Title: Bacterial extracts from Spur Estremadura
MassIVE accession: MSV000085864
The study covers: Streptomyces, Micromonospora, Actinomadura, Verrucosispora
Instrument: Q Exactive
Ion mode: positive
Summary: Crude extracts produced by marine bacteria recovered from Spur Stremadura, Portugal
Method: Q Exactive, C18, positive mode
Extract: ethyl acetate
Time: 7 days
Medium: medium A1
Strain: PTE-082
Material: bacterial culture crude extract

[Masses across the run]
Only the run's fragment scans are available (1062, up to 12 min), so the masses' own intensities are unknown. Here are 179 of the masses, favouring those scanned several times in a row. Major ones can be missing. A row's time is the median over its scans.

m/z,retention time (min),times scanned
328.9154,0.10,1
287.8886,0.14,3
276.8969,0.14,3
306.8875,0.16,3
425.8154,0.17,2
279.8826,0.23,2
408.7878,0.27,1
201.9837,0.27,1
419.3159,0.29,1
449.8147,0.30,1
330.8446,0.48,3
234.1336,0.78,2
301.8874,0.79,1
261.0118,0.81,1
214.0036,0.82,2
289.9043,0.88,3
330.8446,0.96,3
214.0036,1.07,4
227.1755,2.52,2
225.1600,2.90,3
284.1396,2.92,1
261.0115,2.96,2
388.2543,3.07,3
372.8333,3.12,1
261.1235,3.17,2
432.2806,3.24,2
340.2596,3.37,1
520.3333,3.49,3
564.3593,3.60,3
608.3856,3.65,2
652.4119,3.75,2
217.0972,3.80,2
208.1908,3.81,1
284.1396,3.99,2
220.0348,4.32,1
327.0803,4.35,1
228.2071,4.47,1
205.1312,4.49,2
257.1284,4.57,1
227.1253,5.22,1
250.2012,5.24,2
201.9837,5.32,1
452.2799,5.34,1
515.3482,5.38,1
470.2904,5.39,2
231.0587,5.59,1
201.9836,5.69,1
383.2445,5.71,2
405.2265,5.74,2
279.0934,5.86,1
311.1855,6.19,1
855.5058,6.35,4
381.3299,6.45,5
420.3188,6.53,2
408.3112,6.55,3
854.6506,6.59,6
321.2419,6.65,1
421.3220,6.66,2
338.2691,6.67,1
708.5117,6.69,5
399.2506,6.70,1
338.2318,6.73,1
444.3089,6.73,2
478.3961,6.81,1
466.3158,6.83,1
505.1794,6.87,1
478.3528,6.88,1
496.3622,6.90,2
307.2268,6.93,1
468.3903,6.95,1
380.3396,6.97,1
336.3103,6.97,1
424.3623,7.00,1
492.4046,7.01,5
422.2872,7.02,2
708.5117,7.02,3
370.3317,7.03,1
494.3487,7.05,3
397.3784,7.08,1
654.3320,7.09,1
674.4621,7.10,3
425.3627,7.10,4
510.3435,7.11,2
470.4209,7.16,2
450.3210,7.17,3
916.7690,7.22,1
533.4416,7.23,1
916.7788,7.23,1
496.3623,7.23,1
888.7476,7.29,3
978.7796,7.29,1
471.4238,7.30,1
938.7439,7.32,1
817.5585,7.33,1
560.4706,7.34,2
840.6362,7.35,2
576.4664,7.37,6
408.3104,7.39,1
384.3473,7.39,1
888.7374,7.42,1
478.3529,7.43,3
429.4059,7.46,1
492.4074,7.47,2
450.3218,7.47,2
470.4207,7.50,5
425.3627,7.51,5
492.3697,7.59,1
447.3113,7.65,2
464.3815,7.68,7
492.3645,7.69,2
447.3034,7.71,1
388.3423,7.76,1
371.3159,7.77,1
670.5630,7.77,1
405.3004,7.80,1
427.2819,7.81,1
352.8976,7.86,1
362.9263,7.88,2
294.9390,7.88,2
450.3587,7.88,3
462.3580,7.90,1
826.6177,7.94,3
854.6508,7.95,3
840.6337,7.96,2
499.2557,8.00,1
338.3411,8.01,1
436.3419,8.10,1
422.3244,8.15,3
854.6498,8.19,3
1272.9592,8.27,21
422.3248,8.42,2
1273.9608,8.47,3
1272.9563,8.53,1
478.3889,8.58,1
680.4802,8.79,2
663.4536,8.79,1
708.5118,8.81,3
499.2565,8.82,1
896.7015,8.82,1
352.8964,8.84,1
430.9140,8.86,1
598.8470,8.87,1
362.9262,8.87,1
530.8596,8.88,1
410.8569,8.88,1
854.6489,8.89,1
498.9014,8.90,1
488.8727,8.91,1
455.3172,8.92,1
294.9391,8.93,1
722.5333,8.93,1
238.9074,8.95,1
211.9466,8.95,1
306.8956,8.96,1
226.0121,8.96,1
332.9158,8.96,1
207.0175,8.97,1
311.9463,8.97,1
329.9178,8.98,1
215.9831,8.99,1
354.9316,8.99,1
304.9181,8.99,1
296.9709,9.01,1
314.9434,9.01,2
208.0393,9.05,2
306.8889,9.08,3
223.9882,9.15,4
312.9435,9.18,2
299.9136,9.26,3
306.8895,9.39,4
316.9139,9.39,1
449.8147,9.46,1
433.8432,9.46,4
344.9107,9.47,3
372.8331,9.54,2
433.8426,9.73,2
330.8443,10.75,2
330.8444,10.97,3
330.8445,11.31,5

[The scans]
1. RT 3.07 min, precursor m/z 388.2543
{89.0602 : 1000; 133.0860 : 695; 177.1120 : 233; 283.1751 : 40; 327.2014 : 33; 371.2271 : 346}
C16H34O9, seen as [M+NH4]+; assigned to Octaethylene glycol, OCCOCCOCCOCCOCCOCCOCCOCCO. Estimated probability 0.91. Class: Organooxygen compounds.
Peak assignments: 371.2271 C16H35O9+ (loss of NH3); 177.1120 C8H17O4+ (*CCOCCOCCOCCO); 133.0860 C6H13O3+ (*CCOCCOCCO); 89.0602 C4H9O2+ (*CCOCCO)
Possible structures for C16H34O9 [M+NH4]+ (probability): 0.91 Octaethylene glycol, OCCOCCOCCOCCOCCOCCOCCOCCO; 0.09 other

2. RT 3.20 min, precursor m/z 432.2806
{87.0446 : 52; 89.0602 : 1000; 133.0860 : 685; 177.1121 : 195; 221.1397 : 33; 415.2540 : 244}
[M+NH4]+ of C18H38O10, probably Nonaethylene glycol, OCCOCCOCCOCCOCCOCCOCCOCCOCCO. Estimated probability 0.88.
Peak assignments: 415.2540 C18H39O10+ (loss of NH3); 177.1121 C8H17O4+ (*CCOCCOCCOCCO); 133.0860 C6H13O3+ (*CCOCCOCCO); 89.0602 C4H9O2+ (*CCOCCO); 87.0446 C4H7O2+
Possible structures for C18H38O10 [M+NH4]+ (probability): 0.88 Nonaethylene glycol, OCCOCCOCCOCCOCCOCCOCCOCCOCCO; 0.12 other

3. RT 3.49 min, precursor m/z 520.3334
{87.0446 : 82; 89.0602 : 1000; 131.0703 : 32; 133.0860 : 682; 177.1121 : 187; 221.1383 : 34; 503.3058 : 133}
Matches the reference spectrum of undecaethylene glycol. Formula C22H46O12, ion [M+NH4]+, structure OCCOCCOCCOCCOCCOCCOCCOCCOCCOCCOCCO. A positional isomer or stereoisomer could give the same spectrum.
Peak assignments: 503.3058 C22H47O12+ (loss of NH3); 221.1383 C10H21O5+ (*CCOCCOCCOCCOCCO); 177.1121 C8H17O4+ (*CCOCCOCCOCCO); 133.0860 C6H13O3+ (*CCOCCOCCO); 131.0703 C6H11O3+; 89.0602 C4H9O2+ (*CCOCCO); 87.0446 C4H7O2+

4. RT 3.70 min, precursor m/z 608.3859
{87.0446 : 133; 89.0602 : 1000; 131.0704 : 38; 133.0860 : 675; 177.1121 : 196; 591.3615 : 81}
Formula C26H54O14, ion [M+NH4]+. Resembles HO-PEG13-OH (C(COCCOCCOCCOCCOCCO)OCCOCCOCCOCCOCCOCCOCCO) but not peak for peak; possibly an isomer.
Peak assignments: 177.1121 C8H17O4+; 133.0860 C6H13O3+; 89.0602 C4H9O2+; 87.0446 C4H7O2+

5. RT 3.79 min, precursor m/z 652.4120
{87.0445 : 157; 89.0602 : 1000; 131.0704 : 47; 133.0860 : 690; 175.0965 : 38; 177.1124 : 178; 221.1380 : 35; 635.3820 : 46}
Level 3: C28H58O15 | [M+NH4]+ | HO-PEG14-OH or isomer | OCCOCCOCCOCCOCCOCCOCCOCCOCCOCCOCCOCCOCCOCCO.
Peak assignments: 221.1380 C10H21O5+; 177.1124 C8H17O4+; 175.0965 C8H15O4+; 133.0860 C6H13O3+; 131.0704 C6H11O3+; 89.0602 C4H9O2+; 87.0445 C4H7O2+

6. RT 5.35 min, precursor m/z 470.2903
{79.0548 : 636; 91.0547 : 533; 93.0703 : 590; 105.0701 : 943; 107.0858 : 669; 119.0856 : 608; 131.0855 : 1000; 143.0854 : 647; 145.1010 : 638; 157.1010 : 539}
Tentatively CC1=CC=CC=CC(O)CC(O)C(O)C(O)C(C)C=CC=CC=CC(=O)NC(C)CC=CC=C1 or a related isomer (C28H39NO5, [M+H]+). Estimated probability 0.50.
Peak assignments: 157.1010 C12H13+; 145.1010 C11H13+; 143.0854 C11H11+; 131.0855 C10H11+; 119.0856 C9H11+; 107.0858 C8H11+; 105.0701 C8H9+; 93.0703 C7H9+; 91.0547 C7H7+; 79.0548 C6H7+

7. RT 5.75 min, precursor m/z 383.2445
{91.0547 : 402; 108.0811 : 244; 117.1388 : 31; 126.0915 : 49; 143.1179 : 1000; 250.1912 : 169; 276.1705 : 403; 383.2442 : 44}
[M+H]+ of C22H30N4O2, probably 1-benzyl-3-[6-(benzylcarbamoylamino)hexyl]urea, O=C(NCCCCCCNC(=O)NCc1ccccc1)NCc1ccccc1. Estimated probability 0.74.
Peak assignments: 383.2442 C22H31N4O2+ (precursor); 276.1705 C15H22N3O2+ (*C(=O)NCCCCCCNC(=O)NCc1ccccc1); 250.1912 C14H24N3O+ (*NCCCCCCNC(=O)NCc1ccccc1); 143.1179 C7H15N2O+; 126.0915 C7H12NO+; 108.0811 C7H10N+ (*NCc1ccccc1); 91.0547 C7H7+ benzyl/tropylium
Possible structures for C22H30N4O2 [M+H]+ (probability): 0.74 1-benzyl-3-[6-(benzylcarbamoylamino)hexyl]urea, O=C(NCCCCCCNC(=O)NCc1ccccc1)NCc1ccccc1; 0.26 other

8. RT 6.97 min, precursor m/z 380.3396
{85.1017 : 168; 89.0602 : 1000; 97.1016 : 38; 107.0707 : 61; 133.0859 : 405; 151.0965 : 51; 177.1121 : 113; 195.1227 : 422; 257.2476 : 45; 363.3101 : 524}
Likely 3,6,9,12-Tetraoxatetracosan-1-ol, CCCCCCCCCCCCOCCOCCOCCOCCO or a close isomer (C20H42O5, [M+NH4]+). Estimated probability 0.73.
Peak assignments: 363.3101 C20H43O5+ (loss of NH3); 195.1227 C8H19O5+; 151.0965 C6H15O4+; 107.0707 C4H11O3+; 85.1017 C6H13+

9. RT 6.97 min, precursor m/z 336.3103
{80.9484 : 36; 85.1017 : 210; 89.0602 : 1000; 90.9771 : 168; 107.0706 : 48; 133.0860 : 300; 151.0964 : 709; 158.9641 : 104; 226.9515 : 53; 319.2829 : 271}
Tentatively Triethylene Glycol Monododecyl Ether, CCCCCCCCCCCCOCCOCCOCCO or a related isomer (C18H38O4, [M+NH4]+). Estimated probability 0.63. Class: Organooxygen compounds.
Peak assignments: 151.0964 C6H15O4+; 107.0706 C4H11O3+; 85.1017 C6H13+

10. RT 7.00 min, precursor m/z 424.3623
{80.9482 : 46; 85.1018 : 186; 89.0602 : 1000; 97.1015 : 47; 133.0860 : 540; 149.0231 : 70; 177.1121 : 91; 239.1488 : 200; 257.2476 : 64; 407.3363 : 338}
Tentatively Laureth-5, CCCCCCCCCCCCOCCOCCOCCOCCOCCO or a related isomer (C22H46O6, [M+NH4]+). Estimated probability 0.68.
Peak assignments: 407.3363 C22H47O6+ (loss of NH3); 239.1488 C10H23O6+; 97.1015 C7H13+; 85.1018 C6H13+

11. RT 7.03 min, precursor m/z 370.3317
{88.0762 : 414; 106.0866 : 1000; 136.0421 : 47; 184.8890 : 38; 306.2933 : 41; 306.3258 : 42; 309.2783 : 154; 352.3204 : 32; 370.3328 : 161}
Likely the lipid FA 18:1 amide of diethanolamine (C22H43NO3, [M+H]+). Estimated probability 0.77.
Peak assignments: 370.3328 C22H44NO3+ (precursor); 309.2783 C20H37O2+ (loss of C2H7NO); 106.0866 C4H12NO2+; 88.0762 C4H10NO+

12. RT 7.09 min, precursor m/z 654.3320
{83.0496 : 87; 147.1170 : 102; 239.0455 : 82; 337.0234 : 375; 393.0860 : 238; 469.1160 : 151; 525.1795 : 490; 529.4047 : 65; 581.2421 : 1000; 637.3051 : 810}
[M+NH4]+ of C33H50O8P2; best candidate, uncertain: CC(C)(C)c1ccc(OP2(=O)OCC3(CO2)COP(=O)(Oc2ccc(C(C)(C)C)cc2C(C)(C)C)OC3)c(C(C)(C)C)c1. Estimated probability 0.66.
Peak assignments: 637.3051 C33H51O8P2+ (loss of NH3); 581.2421 C29H43O8P2+ (loss of C4H11N); 525.1795 C25H35O8P2+; 393.0860 C15H23O8P2+; 337.0234 C11H15O8P2+; 239.0455 C4H17O7P2+; 147.1170 C11H15+; 83.0496 C5H7O+
Possible structures for C33H50O8P2 [M+NH4]+ (probability): 0.66 CC(C)(C)c1ccc(OP2(=O)OCC3(CO2)COP(=O)(Oc2ccc(C(C)(C)C)cc2C(C)(C)C)OC3)c(C(C)(C)C)c1; 0.34 other

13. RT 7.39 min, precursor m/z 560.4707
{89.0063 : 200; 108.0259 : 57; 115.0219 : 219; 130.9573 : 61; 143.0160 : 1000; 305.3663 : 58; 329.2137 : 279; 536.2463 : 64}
Tentatively dodecyl 3-(3-oxo-3-tetradecoxypropyl)sulfanylpropanoate, CCCCCCCCCCCCCCOC(=O)CCSCCC(=O)OCCCCCCCCCCCC or a related isomer (C32H62O4S, [M+NH4]+). Estimated probability 0.67.
Peak assignments: 143.0160 C6H7O2S+; 115.0219 C5H7OS+; 89.0063 C3H5OS+

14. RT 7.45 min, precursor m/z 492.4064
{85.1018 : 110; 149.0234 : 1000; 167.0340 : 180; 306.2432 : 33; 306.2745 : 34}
Tentatively Diundecyl phthalate, CCCCCCCCCCCOC(=O)c1ccccc1C(=O)OCCCCCCCCCCC or a related isomer (C30H50O4, [M+NH4]+). Estimated probability 0.51.
Peak assignments: 167.0340 C8H7O4+; 149.0234 C8H5O3+; 85.1018 C6H13+

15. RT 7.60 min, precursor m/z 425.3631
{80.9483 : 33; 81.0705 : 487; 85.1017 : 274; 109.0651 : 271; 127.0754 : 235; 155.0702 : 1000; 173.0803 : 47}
[M+H]+ of C26H48O4, probably DINCH, CC(C)CCCCCCOC(=O)C1CCCCC1C(=O)OCCCCCCC(C)C. Estimated probability 0.82.
Peak assignments: 173.0803 C8H13O4+; 155.0702 C8H11O3+; 127.0754 C7H11O2+; 109.0651 C7H9O+; 85.1017 C6H13+ (*CCCC(C)C); 81.0705 C6H9+
Possible structures for C26H48O4 [M+H]+ (probability): 0.82 DINCH, CC(C)CCCCCCOC(=O)C1CCCCC1C(=O)OCCCCCCC(C)C; 0.04 dinonyl cyclohexane-1,2-dicarboxylate, CCCCCCCCCOC(=O)C1CCCCC1C(=O)OCCCCCCCCC; 0.14 other

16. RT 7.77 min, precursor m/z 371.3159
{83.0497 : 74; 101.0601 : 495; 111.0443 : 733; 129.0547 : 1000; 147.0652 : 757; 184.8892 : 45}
[M+H]+ of Di(2-ethylhexyl) adipate (C22H42O4); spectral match. C(CCC(=O)OCC(CC)CCCC)CC(=O)OCC(CC)CCCC.
Peak assignments: 147.0652 C6H11O4+; 129.0547 C6H9O3+; 111.0443 C6H7O2+; 101.0601 C5H9O2+; 83.0497 C5H7O+

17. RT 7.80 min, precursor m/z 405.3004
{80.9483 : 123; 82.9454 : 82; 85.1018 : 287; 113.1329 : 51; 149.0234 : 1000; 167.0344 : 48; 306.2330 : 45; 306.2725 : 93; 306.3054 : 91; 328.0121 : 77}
Tentatively 2-O-(6-methylheptyl) 1-O-nonyl benzene-1,2-dicarboxylate, CCCCCCCCCOC(=O)c1ccccc1C(=O)OCCCCCC(C)C or a related isomer (C25H40O4, [M+H]+). Estimated probability 0.52.
Peak assignments: 167.0344 C8H7O4+; 149.0234 C8H5O3+; 113.1329 C8H17+; 85.1018 C6H13+

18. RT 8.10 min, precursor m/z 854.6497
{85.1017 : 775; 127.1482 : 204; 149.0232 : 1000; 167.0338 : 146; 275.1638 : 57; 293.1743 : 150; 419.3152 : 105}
Tentatively Diisononyl phthalate, CC(C)CCCCCCOC(=O)c1ccccc1C(=O)OCCCCCCC(C)C or a related isomer (C26H42O4, [2M+NH4]+). Estimated probability 0.68. Class: Benzene and substituted derivatives. This ion alone may not settle the call.
Peak assignments: 419.3152 C26H43O4+; 293.1743 C17H25O4+; 275.1638 C17H23O3+; 167.0338 C8H7O4+; 149.0232 C8H5O3+; 127.1482 C9H19+; 85.1017 C6H13+

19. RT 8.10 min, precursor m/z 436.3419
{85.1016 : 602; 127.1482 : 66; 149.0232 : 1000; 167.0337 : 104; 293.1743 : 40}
Likely Diisononyl phthalate, CC(C)CCCCCCOC(=O)c1ccccc1C(=O)OCCCCCCC(C)C or a close isomer (C26H42O4, [M+NH4]+). Estimated probability 0.75.
Peak assignments: 293.1743 C17H25O4+; 167.0337 C8H7O4+; 149.0232 C8H5O3+; 127.1482 C9H19+; 85.1016 C6H13+

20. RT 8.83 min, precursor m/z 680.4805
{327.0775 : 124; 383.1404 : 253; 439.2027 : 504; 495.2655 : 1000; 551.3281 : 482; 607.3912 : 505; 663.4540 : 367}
[M+NH4]+ of C42H63O4P: Tris(2,4-di-tert-butylphenyl)phosphate, CC(C)(C)c1ccc(OP(=O)(Oc2ccc(C(C)(C)C)cc2C(C)(C)C)Oc2ccc(C(C)(C)C)cc2C(C)(C)C)c(C(C)(C)C)c1, or an isomer much like it. Estimated probability 0.92.
Peak assignments: 663.4540 C42H64O4P+ (loss of NH3); 607.3912 C38H56O4P+ (loss of C4H11N); 551.3281 C34H48O4P+; 495.2655 C30H40O4P+; 439.2027 C26H32O4P+; 383.1404 C22H24O4P+; 327.0775 C18H16O4P+
Possible structures for C42H63O4P [M+NH4]+ (probability): 0.42 Tris(2,4-di-tert-butylphenyl)phosphate, CC(C)(C)c1ccc(OP(=O)(Oc2ccc(C(C)(C)C)cc2C(C)(C)C)Oc2ccc(C(C)(C)C)cc2C(C)(C)C)c(C(C)(C)C)c1; 0.58 other

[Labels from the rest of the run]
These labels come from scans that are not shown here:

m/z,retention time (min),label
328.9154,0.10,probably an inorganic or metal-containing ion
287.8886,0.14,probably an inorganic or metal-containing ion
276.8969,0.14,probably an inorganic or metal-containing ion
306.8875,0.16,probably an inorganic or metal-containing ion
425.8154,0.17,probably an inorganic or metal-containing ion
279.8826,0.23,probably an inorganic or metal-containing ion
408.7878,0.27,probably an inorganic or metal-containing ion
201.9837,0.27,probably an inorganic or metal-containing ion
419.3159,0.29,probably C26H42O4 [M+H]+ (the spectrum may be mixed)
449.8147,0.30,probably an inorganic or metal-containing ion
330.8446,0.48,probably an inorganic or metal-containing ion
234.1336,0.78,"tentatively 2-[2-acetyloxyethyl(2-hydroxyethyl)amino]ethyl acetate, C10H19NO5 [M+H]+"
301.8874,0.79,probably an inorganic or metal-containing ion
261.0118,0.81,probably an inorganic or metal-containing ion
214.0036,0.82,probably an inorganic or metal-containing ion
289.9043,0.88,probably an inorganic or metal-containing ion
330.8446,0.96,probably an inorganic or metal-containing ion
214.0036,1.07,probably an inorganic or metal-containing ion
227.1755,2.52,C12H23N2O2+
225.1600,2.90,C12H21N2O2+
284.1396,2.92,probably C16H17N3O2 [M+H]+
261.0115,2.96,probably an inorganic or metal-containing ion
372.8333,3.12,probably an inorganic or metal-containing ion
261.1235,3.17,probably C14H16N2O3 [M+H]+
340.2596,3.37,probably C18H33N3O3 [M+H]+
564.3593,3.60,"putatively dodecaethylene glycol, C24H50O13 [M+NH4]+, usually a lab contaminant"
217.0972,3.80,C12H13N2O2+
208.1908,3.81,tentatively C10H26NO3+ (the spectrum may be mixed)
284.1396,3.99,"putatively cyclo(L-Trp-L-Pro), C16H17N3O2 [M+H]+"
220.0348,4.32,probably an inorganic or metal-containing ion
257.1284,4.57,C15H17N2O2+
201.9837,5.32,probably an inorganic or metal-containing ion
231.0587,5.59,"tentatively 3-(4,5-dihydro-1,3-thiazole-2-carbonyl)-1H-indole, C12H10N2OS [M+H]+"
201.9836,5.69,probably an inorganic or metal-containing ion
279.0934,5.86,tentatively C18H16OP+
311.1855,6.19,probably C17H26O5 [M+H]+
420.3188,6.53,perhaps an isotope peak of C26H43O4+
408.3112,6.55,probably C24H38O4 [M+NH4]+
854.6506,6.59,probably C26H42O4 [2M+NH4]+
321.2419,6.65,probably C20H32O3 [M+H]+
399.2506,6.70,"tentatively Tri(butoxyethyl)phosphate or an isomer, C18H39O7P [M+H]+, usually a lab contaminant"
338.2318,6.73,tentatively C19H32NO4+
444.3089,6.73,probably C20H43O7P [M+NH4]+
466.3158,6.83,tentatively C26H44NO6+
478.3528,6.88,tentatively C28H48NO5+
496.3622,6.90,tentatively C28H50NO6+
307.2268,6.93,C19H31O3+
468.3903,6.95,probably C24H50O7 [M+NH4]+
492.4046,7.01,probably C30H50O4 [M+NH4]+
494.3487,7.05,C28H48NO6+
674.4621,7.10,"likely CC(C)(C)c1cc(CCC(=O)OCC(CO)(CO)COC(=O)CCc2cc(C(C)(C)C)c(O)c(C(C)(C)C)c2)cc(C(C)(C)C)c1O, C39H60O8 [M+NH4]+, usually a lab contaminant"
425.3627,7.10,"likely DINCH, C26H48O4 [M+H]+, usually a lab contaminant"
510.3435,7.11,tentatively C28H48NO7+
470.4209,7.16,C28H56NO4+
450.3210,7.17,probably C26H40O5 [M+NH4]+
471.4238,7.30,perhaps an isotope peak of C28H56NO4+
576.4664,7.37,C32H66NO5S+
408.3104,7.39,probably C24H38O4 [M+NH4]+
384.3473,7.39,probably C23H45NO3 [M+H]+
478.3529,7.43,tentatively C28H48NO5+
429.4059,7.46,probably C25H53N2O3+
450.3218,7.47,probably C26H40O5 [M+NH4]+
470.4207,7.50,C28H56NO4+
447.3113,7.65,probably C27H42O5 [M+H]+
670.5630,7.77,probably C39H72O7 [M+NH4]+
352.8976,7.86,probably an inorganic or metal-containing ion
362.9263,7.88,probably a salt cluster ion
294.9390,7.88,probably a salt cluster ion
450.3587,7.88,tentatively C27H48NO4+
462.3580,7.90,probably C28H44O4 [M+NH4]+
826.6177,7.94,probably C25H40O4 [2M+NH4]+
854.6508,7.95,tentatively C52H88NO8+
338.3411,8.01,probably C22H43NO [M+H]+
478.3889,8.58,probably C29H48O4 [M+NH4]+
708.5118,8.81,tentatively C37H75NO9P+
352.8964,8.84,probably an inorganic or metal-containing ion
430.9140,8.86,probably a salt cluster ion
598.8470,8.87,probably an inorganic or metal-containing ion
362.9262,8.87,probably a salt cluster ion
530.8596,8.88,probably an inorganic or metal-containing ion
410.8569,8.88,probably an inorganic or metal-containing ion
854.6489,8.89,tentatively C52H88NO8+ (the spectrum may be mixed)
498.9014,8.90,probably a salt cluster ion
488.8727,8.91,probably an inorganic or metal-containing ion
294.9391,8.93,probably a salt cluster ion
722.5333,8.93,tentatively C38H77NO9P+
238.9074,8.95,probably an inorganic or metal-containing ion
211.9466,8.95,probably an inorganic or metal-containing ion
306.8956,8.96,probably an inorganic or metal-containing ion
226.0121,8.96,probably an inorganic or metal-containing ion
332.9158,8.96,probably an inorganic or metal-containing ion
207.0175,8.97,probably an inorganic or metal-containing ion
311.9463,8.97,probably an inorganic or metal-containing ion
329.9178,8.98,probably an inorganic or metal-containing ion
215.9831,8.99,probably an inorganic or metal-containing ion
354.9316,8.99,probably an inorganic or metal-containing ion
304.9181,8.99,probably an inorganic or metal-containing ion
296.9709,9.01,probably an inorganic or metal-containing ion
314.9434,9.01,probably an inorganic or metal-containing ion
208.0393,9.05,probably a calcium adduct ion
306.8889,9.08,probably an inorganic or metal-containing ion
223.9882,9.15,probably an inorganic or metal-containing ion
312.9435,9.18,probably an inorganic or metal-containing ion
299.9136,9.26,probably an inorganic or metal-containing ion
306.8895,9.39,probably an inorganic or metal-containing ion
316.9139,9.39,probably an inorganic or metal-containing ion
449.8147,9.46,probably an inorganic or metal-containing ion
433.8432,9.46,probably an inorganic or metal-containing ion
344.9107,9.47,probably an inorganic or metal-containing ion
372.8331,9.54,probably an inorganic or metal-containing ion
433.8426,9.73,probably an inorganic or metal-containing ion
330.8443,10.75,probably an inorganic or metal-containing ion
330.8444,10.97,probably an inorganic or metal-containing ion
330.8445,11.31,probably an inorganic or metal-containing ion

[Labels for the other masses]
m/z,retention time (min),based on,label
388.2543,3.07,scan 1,"Octaethylene glycol, C16H34O9 [M+NH4]+, usually a lab contaminant"
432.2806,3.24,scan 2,"likely Nonaethylene glycol, C18H38O10 [M+NH4]+, usually a lab contaminant"
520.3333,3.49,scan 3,"putatively undecaethylene glycol, C22H46O12 [M+NH4]+, usually a lab contaminant"
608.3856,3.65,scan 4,"tentatively HO-PEG13-OH or an isomer, C26H54O14 [M+NH4]+, usually a lab contaminant"
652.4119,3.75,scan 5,"tentatively HO-PEG14-OH or an isomer, C28H58O15 [M+NH4]+, usually a lab contaminant"
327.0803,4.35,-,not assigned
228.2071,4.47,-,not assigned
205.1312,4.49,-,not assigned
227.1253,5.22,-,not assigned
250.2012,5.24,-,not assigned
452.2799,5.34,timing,probably [M+H-H2O]+ of the molecule that gives 470.2904 (C28H39NO5)
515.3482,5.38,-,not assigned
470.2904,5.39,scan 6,"tentatively CC1=CC=CC=CC(O)CC(O)C(O)C(O)C(C)C=CC=CC=CC(=O)NC(C)CC=CC=C1 or an isomer, C28H39NO5 [M+H]+"
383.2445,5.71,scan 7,"likely 1-benzyl-3-[6-(benzylcarbamoylamino)hexyl]urea, C22H30N4O2 [M+H]+, usually a lab contaminant"
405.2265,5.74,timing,"probably [M+Na]+ of the molecule that gives 383.2445 (C22H30N4O2), usually a lab contaminant"
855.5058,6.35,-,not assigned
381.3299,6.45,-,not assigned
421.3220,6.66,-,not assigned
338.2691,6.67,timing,probably [M+NH4]+ of the molecule that gives 321.2419 (C20H32O3)
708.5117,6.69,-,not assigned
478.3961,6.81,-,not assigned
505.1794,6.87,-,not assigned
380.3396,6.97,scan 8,"likely 3,6,9,12-Tetraoxatetracosan-1-ol or an isomer, C20H42O5 [M+NH4]+, usually a lab contaminant"
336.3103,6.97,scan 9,"tentatively Triethylene Glycol Monododecyl Ether or an isomer, C18H38O4 [M+NH4]+, usually a lab contaminant"
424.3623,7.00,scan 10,"tentatively Laureth-5 or an isomer, C22H46O6 [M+NH4]+, usually a lab contaminant"
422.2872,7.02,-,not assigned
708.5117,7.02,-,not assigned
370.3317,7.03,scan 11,"likely FA 18:1 amide of diethanolamine, C22H43NO3 [M+H]+, usually a lab contaminant"
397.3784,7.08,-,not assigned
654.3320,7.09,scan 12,"tentatively CC(C)(C)c1ccc(OP2(=O)OCC3(CO2)COP(=O)(Oc2ccc(C(C)(C)C)cc2C(C)(C)C)OC3)c(C(C)(C)C)c1, C33H50O8P2 [M+NH4]+, usually a lab contaminant"
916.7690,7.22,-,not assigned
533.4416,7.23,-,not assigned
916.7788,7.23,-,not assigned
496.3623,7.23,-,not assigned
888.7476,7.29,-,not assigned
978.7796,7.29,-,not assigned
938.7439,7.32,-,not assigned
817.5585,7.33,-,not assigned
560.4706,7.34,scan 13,"tentatively dodecyl 3-(3-oxo-3-tetradecoxypropyl)sulfanylpropanoate or an isomer, C32H62O4S [M+NH4]+, usually a lab contaminant"
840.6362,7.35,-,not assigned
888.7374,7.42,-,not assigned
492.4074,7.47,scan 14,"tentatively Diundecyl phthalate or an isomer, C30H50O4 [M+NH4]+, usually a lab contaminant"
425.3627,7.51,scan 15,"likely DINCH, C26H48O4 [M+H]+, usually a lab contaminant"
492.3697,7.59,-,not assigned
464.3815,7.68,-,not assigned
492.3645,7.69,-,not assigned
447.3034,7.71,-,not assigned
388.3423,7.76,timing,"probably [M+NH4]+ of the molecule that gives 371.3159 (putatively Di(2-ethylhexyl) adipate), usually a lab contaminant"
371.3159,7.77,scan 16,"putatively Di(2-ethylhexyl) adipate, C22H42O4 [M+H]+, usually a lab contaminant"
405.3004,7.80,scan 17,"tentatively 2-O-(6-methylheptyl) 1-O-nonyl benzene-1,2-dicarboxylate or an isomer, C25H40O4 [M+H]+, usually a lab contaminant"
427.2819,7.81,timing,"probably [M+Na]+ of the molecule that gives 405.3004 (C25H40O4), usually a lab contaminant"
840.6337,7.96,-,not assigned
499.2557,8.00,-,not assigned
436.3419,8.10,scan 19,"likely Diisononyl phthalate or an isomer, C26H42O4 [M+NH4]+, usually a lab contaminant"
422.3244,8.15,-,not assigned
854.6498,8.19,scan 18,"tentatively Diisononyl phthalate or an isomer, C26H42O4 [2M+NH4]+, usually a lab contaminant"
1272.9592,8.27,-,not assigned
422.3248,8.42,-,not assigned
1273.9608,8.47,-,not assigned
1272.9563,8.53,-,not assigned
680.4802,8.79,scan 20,"Tris(2,4-di-tert-butylphenyl)phosphate or an isomer, C42H63O4P [M+NH4]+, usually a lab contaminant"
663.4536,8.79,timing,"probably [M+H]+ of the molecule that gives 680.4802 (Tris(2,4-di-tert-butylphenyl)phosphate or an isomer), usually a lab contaminant"
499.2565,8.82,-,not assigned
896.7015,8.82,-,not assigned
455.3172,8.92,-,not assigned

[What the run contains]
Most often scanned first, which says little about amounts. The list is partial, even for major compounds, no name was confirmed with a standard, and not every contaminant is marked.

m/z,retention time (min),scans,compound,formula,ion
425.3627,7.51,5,"likely DINCH, usually a lab contaminant",C26H48O4,[M+H]+
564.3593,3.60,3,"putatively dodecaethylene glycol, usually a lab contaminant",C24H50O13,[M+NH4]+
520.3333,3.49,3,"putatively undecaethylene glycol, usually a lab contaminant",C22H46O12,[M+NH4]+
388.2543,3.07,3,"Octaethylene glycol, usually a lab contaminant",C16H34O9,[M+NH4]+
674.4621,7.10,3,"likely CC(C)(C)c1cc(CCC(=O)OCC(CO)(CO)COC(=O)CCc2cc(C(C)(C)C)c(O)c(C(C)(C)C)c2)cc(C(C)(C)C)c1O, usually a lab contaminant",C39H60O8,[M+NH4]+
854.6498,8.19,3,"tentatively Diisononyl phthalate or an isomer, usually a lab contaminant",C26H42O4,[2M+NH4]+
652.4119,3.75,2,"tentatively HO-PEG14-OH or an isomer, usually a lab contaminant",C28H58O15,[M+NH4]+
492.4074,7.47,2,"tentatively Diundecyl phthalate or an isomer, usually a lab contaminant",C30H50O4,[M+NH4]+
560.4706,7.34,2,"tentatively dodecyl 3-(3-oxo-3-tetradecoxypropyl)sulfanylpropanoate or an isomer, usually a lab contaminant",C32H62O4S,[M+NH4]+
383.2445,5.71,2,"likely 1-benzyl-3-[6-(benzylcarbamoylamino)hexyl]urea, usually a lab contaminant",C22H30N4O2,[M+H]+
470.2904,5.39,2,tentatively CC1=CC=CC=CC(O)CC(O)C(O)C(O)C(C)C=CC=CC=CC(=O)NC(C)CC=CC=C1 or an isomer,C28H39NO5,[M+H]+
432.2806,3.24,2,"likely Nonaethylene glycol, usually a lab contaminant",C18H38O10,[M+NH4]+
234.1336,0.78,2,tentatively 2-[2-acetyloxyethyl(2-hydroxyethyl)amino]ethyl acetate,C10H19NO5,[M+H]+
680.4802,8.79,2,"Tris(2,4-di-tert-butylphenyl)phosphate or an isomer, usually a lab contaminant",C42H63O4P,[M+NH4]+
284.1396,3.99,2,putatively cyclo(L-Trp-L-Pro),C16H17N3O2,[M+H]+
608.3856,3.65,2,"tentatively HO-PEG13-OH or an isomer, usually a lab contaminant",C26H54O14,[M+NH4]+
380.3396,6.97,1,"likely 3,6,9,12-Tetraoxatetracosan-1-ol or an isomer, usually a lab contaminant",C20H42O5,[M+NH4]+
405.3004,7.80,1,"tentatively 2-O-(6-methylheptyl) 1-O-nonyl benzene-1,2-dicarboxylate or an isomer, usually a lab contaminant",C25H40O4,[M+H]+
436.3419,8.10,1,"likely Diisononyl phthalate or an isomer, usually a lab contaminant",C26H42O4,[M+NH4]+
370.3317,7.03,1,"likely FA 18:1 amide of diethanolamine, usually a lab contaminant",C22H43NO3,[M+H]+
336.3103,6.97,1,"tentatively Triethylene Glycol Monododecyl Ether or an isomer, usually a lab contaminant",C18H38O4,[M+NH4]+
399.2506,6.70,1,"tentatively Tri(butoxyethyl)phosphate or an isomer, usually a lab contaminant",C18H39O7P,[M+H]+
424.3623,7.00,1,"tentatively Laureth-5 or an isomer, usually a lab contaminant",C22H46O6,[M+NH4]+
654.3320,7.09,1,"tentatively CC(C)(C)c1ccc(OP2(=O)OCC3(CO2)COP(=O)(Oc2ccc(C(C)(C)C)cc2C(C)(C)C)OC3)c(C(C)(C)C)c1, usually a lab contaminant",C33H50O8P2,[M+NH4]+
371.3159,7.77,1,"putatively Di(2-ethylhexyl) adipate, usually a lab contaminant",C22H42O4,[M+H]+
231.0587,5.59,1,"tentatively 3-(4,5-dihydro-1,3-thiazole-2-carbonyl)-1H-indole",C12H10N2OS,[M+H]+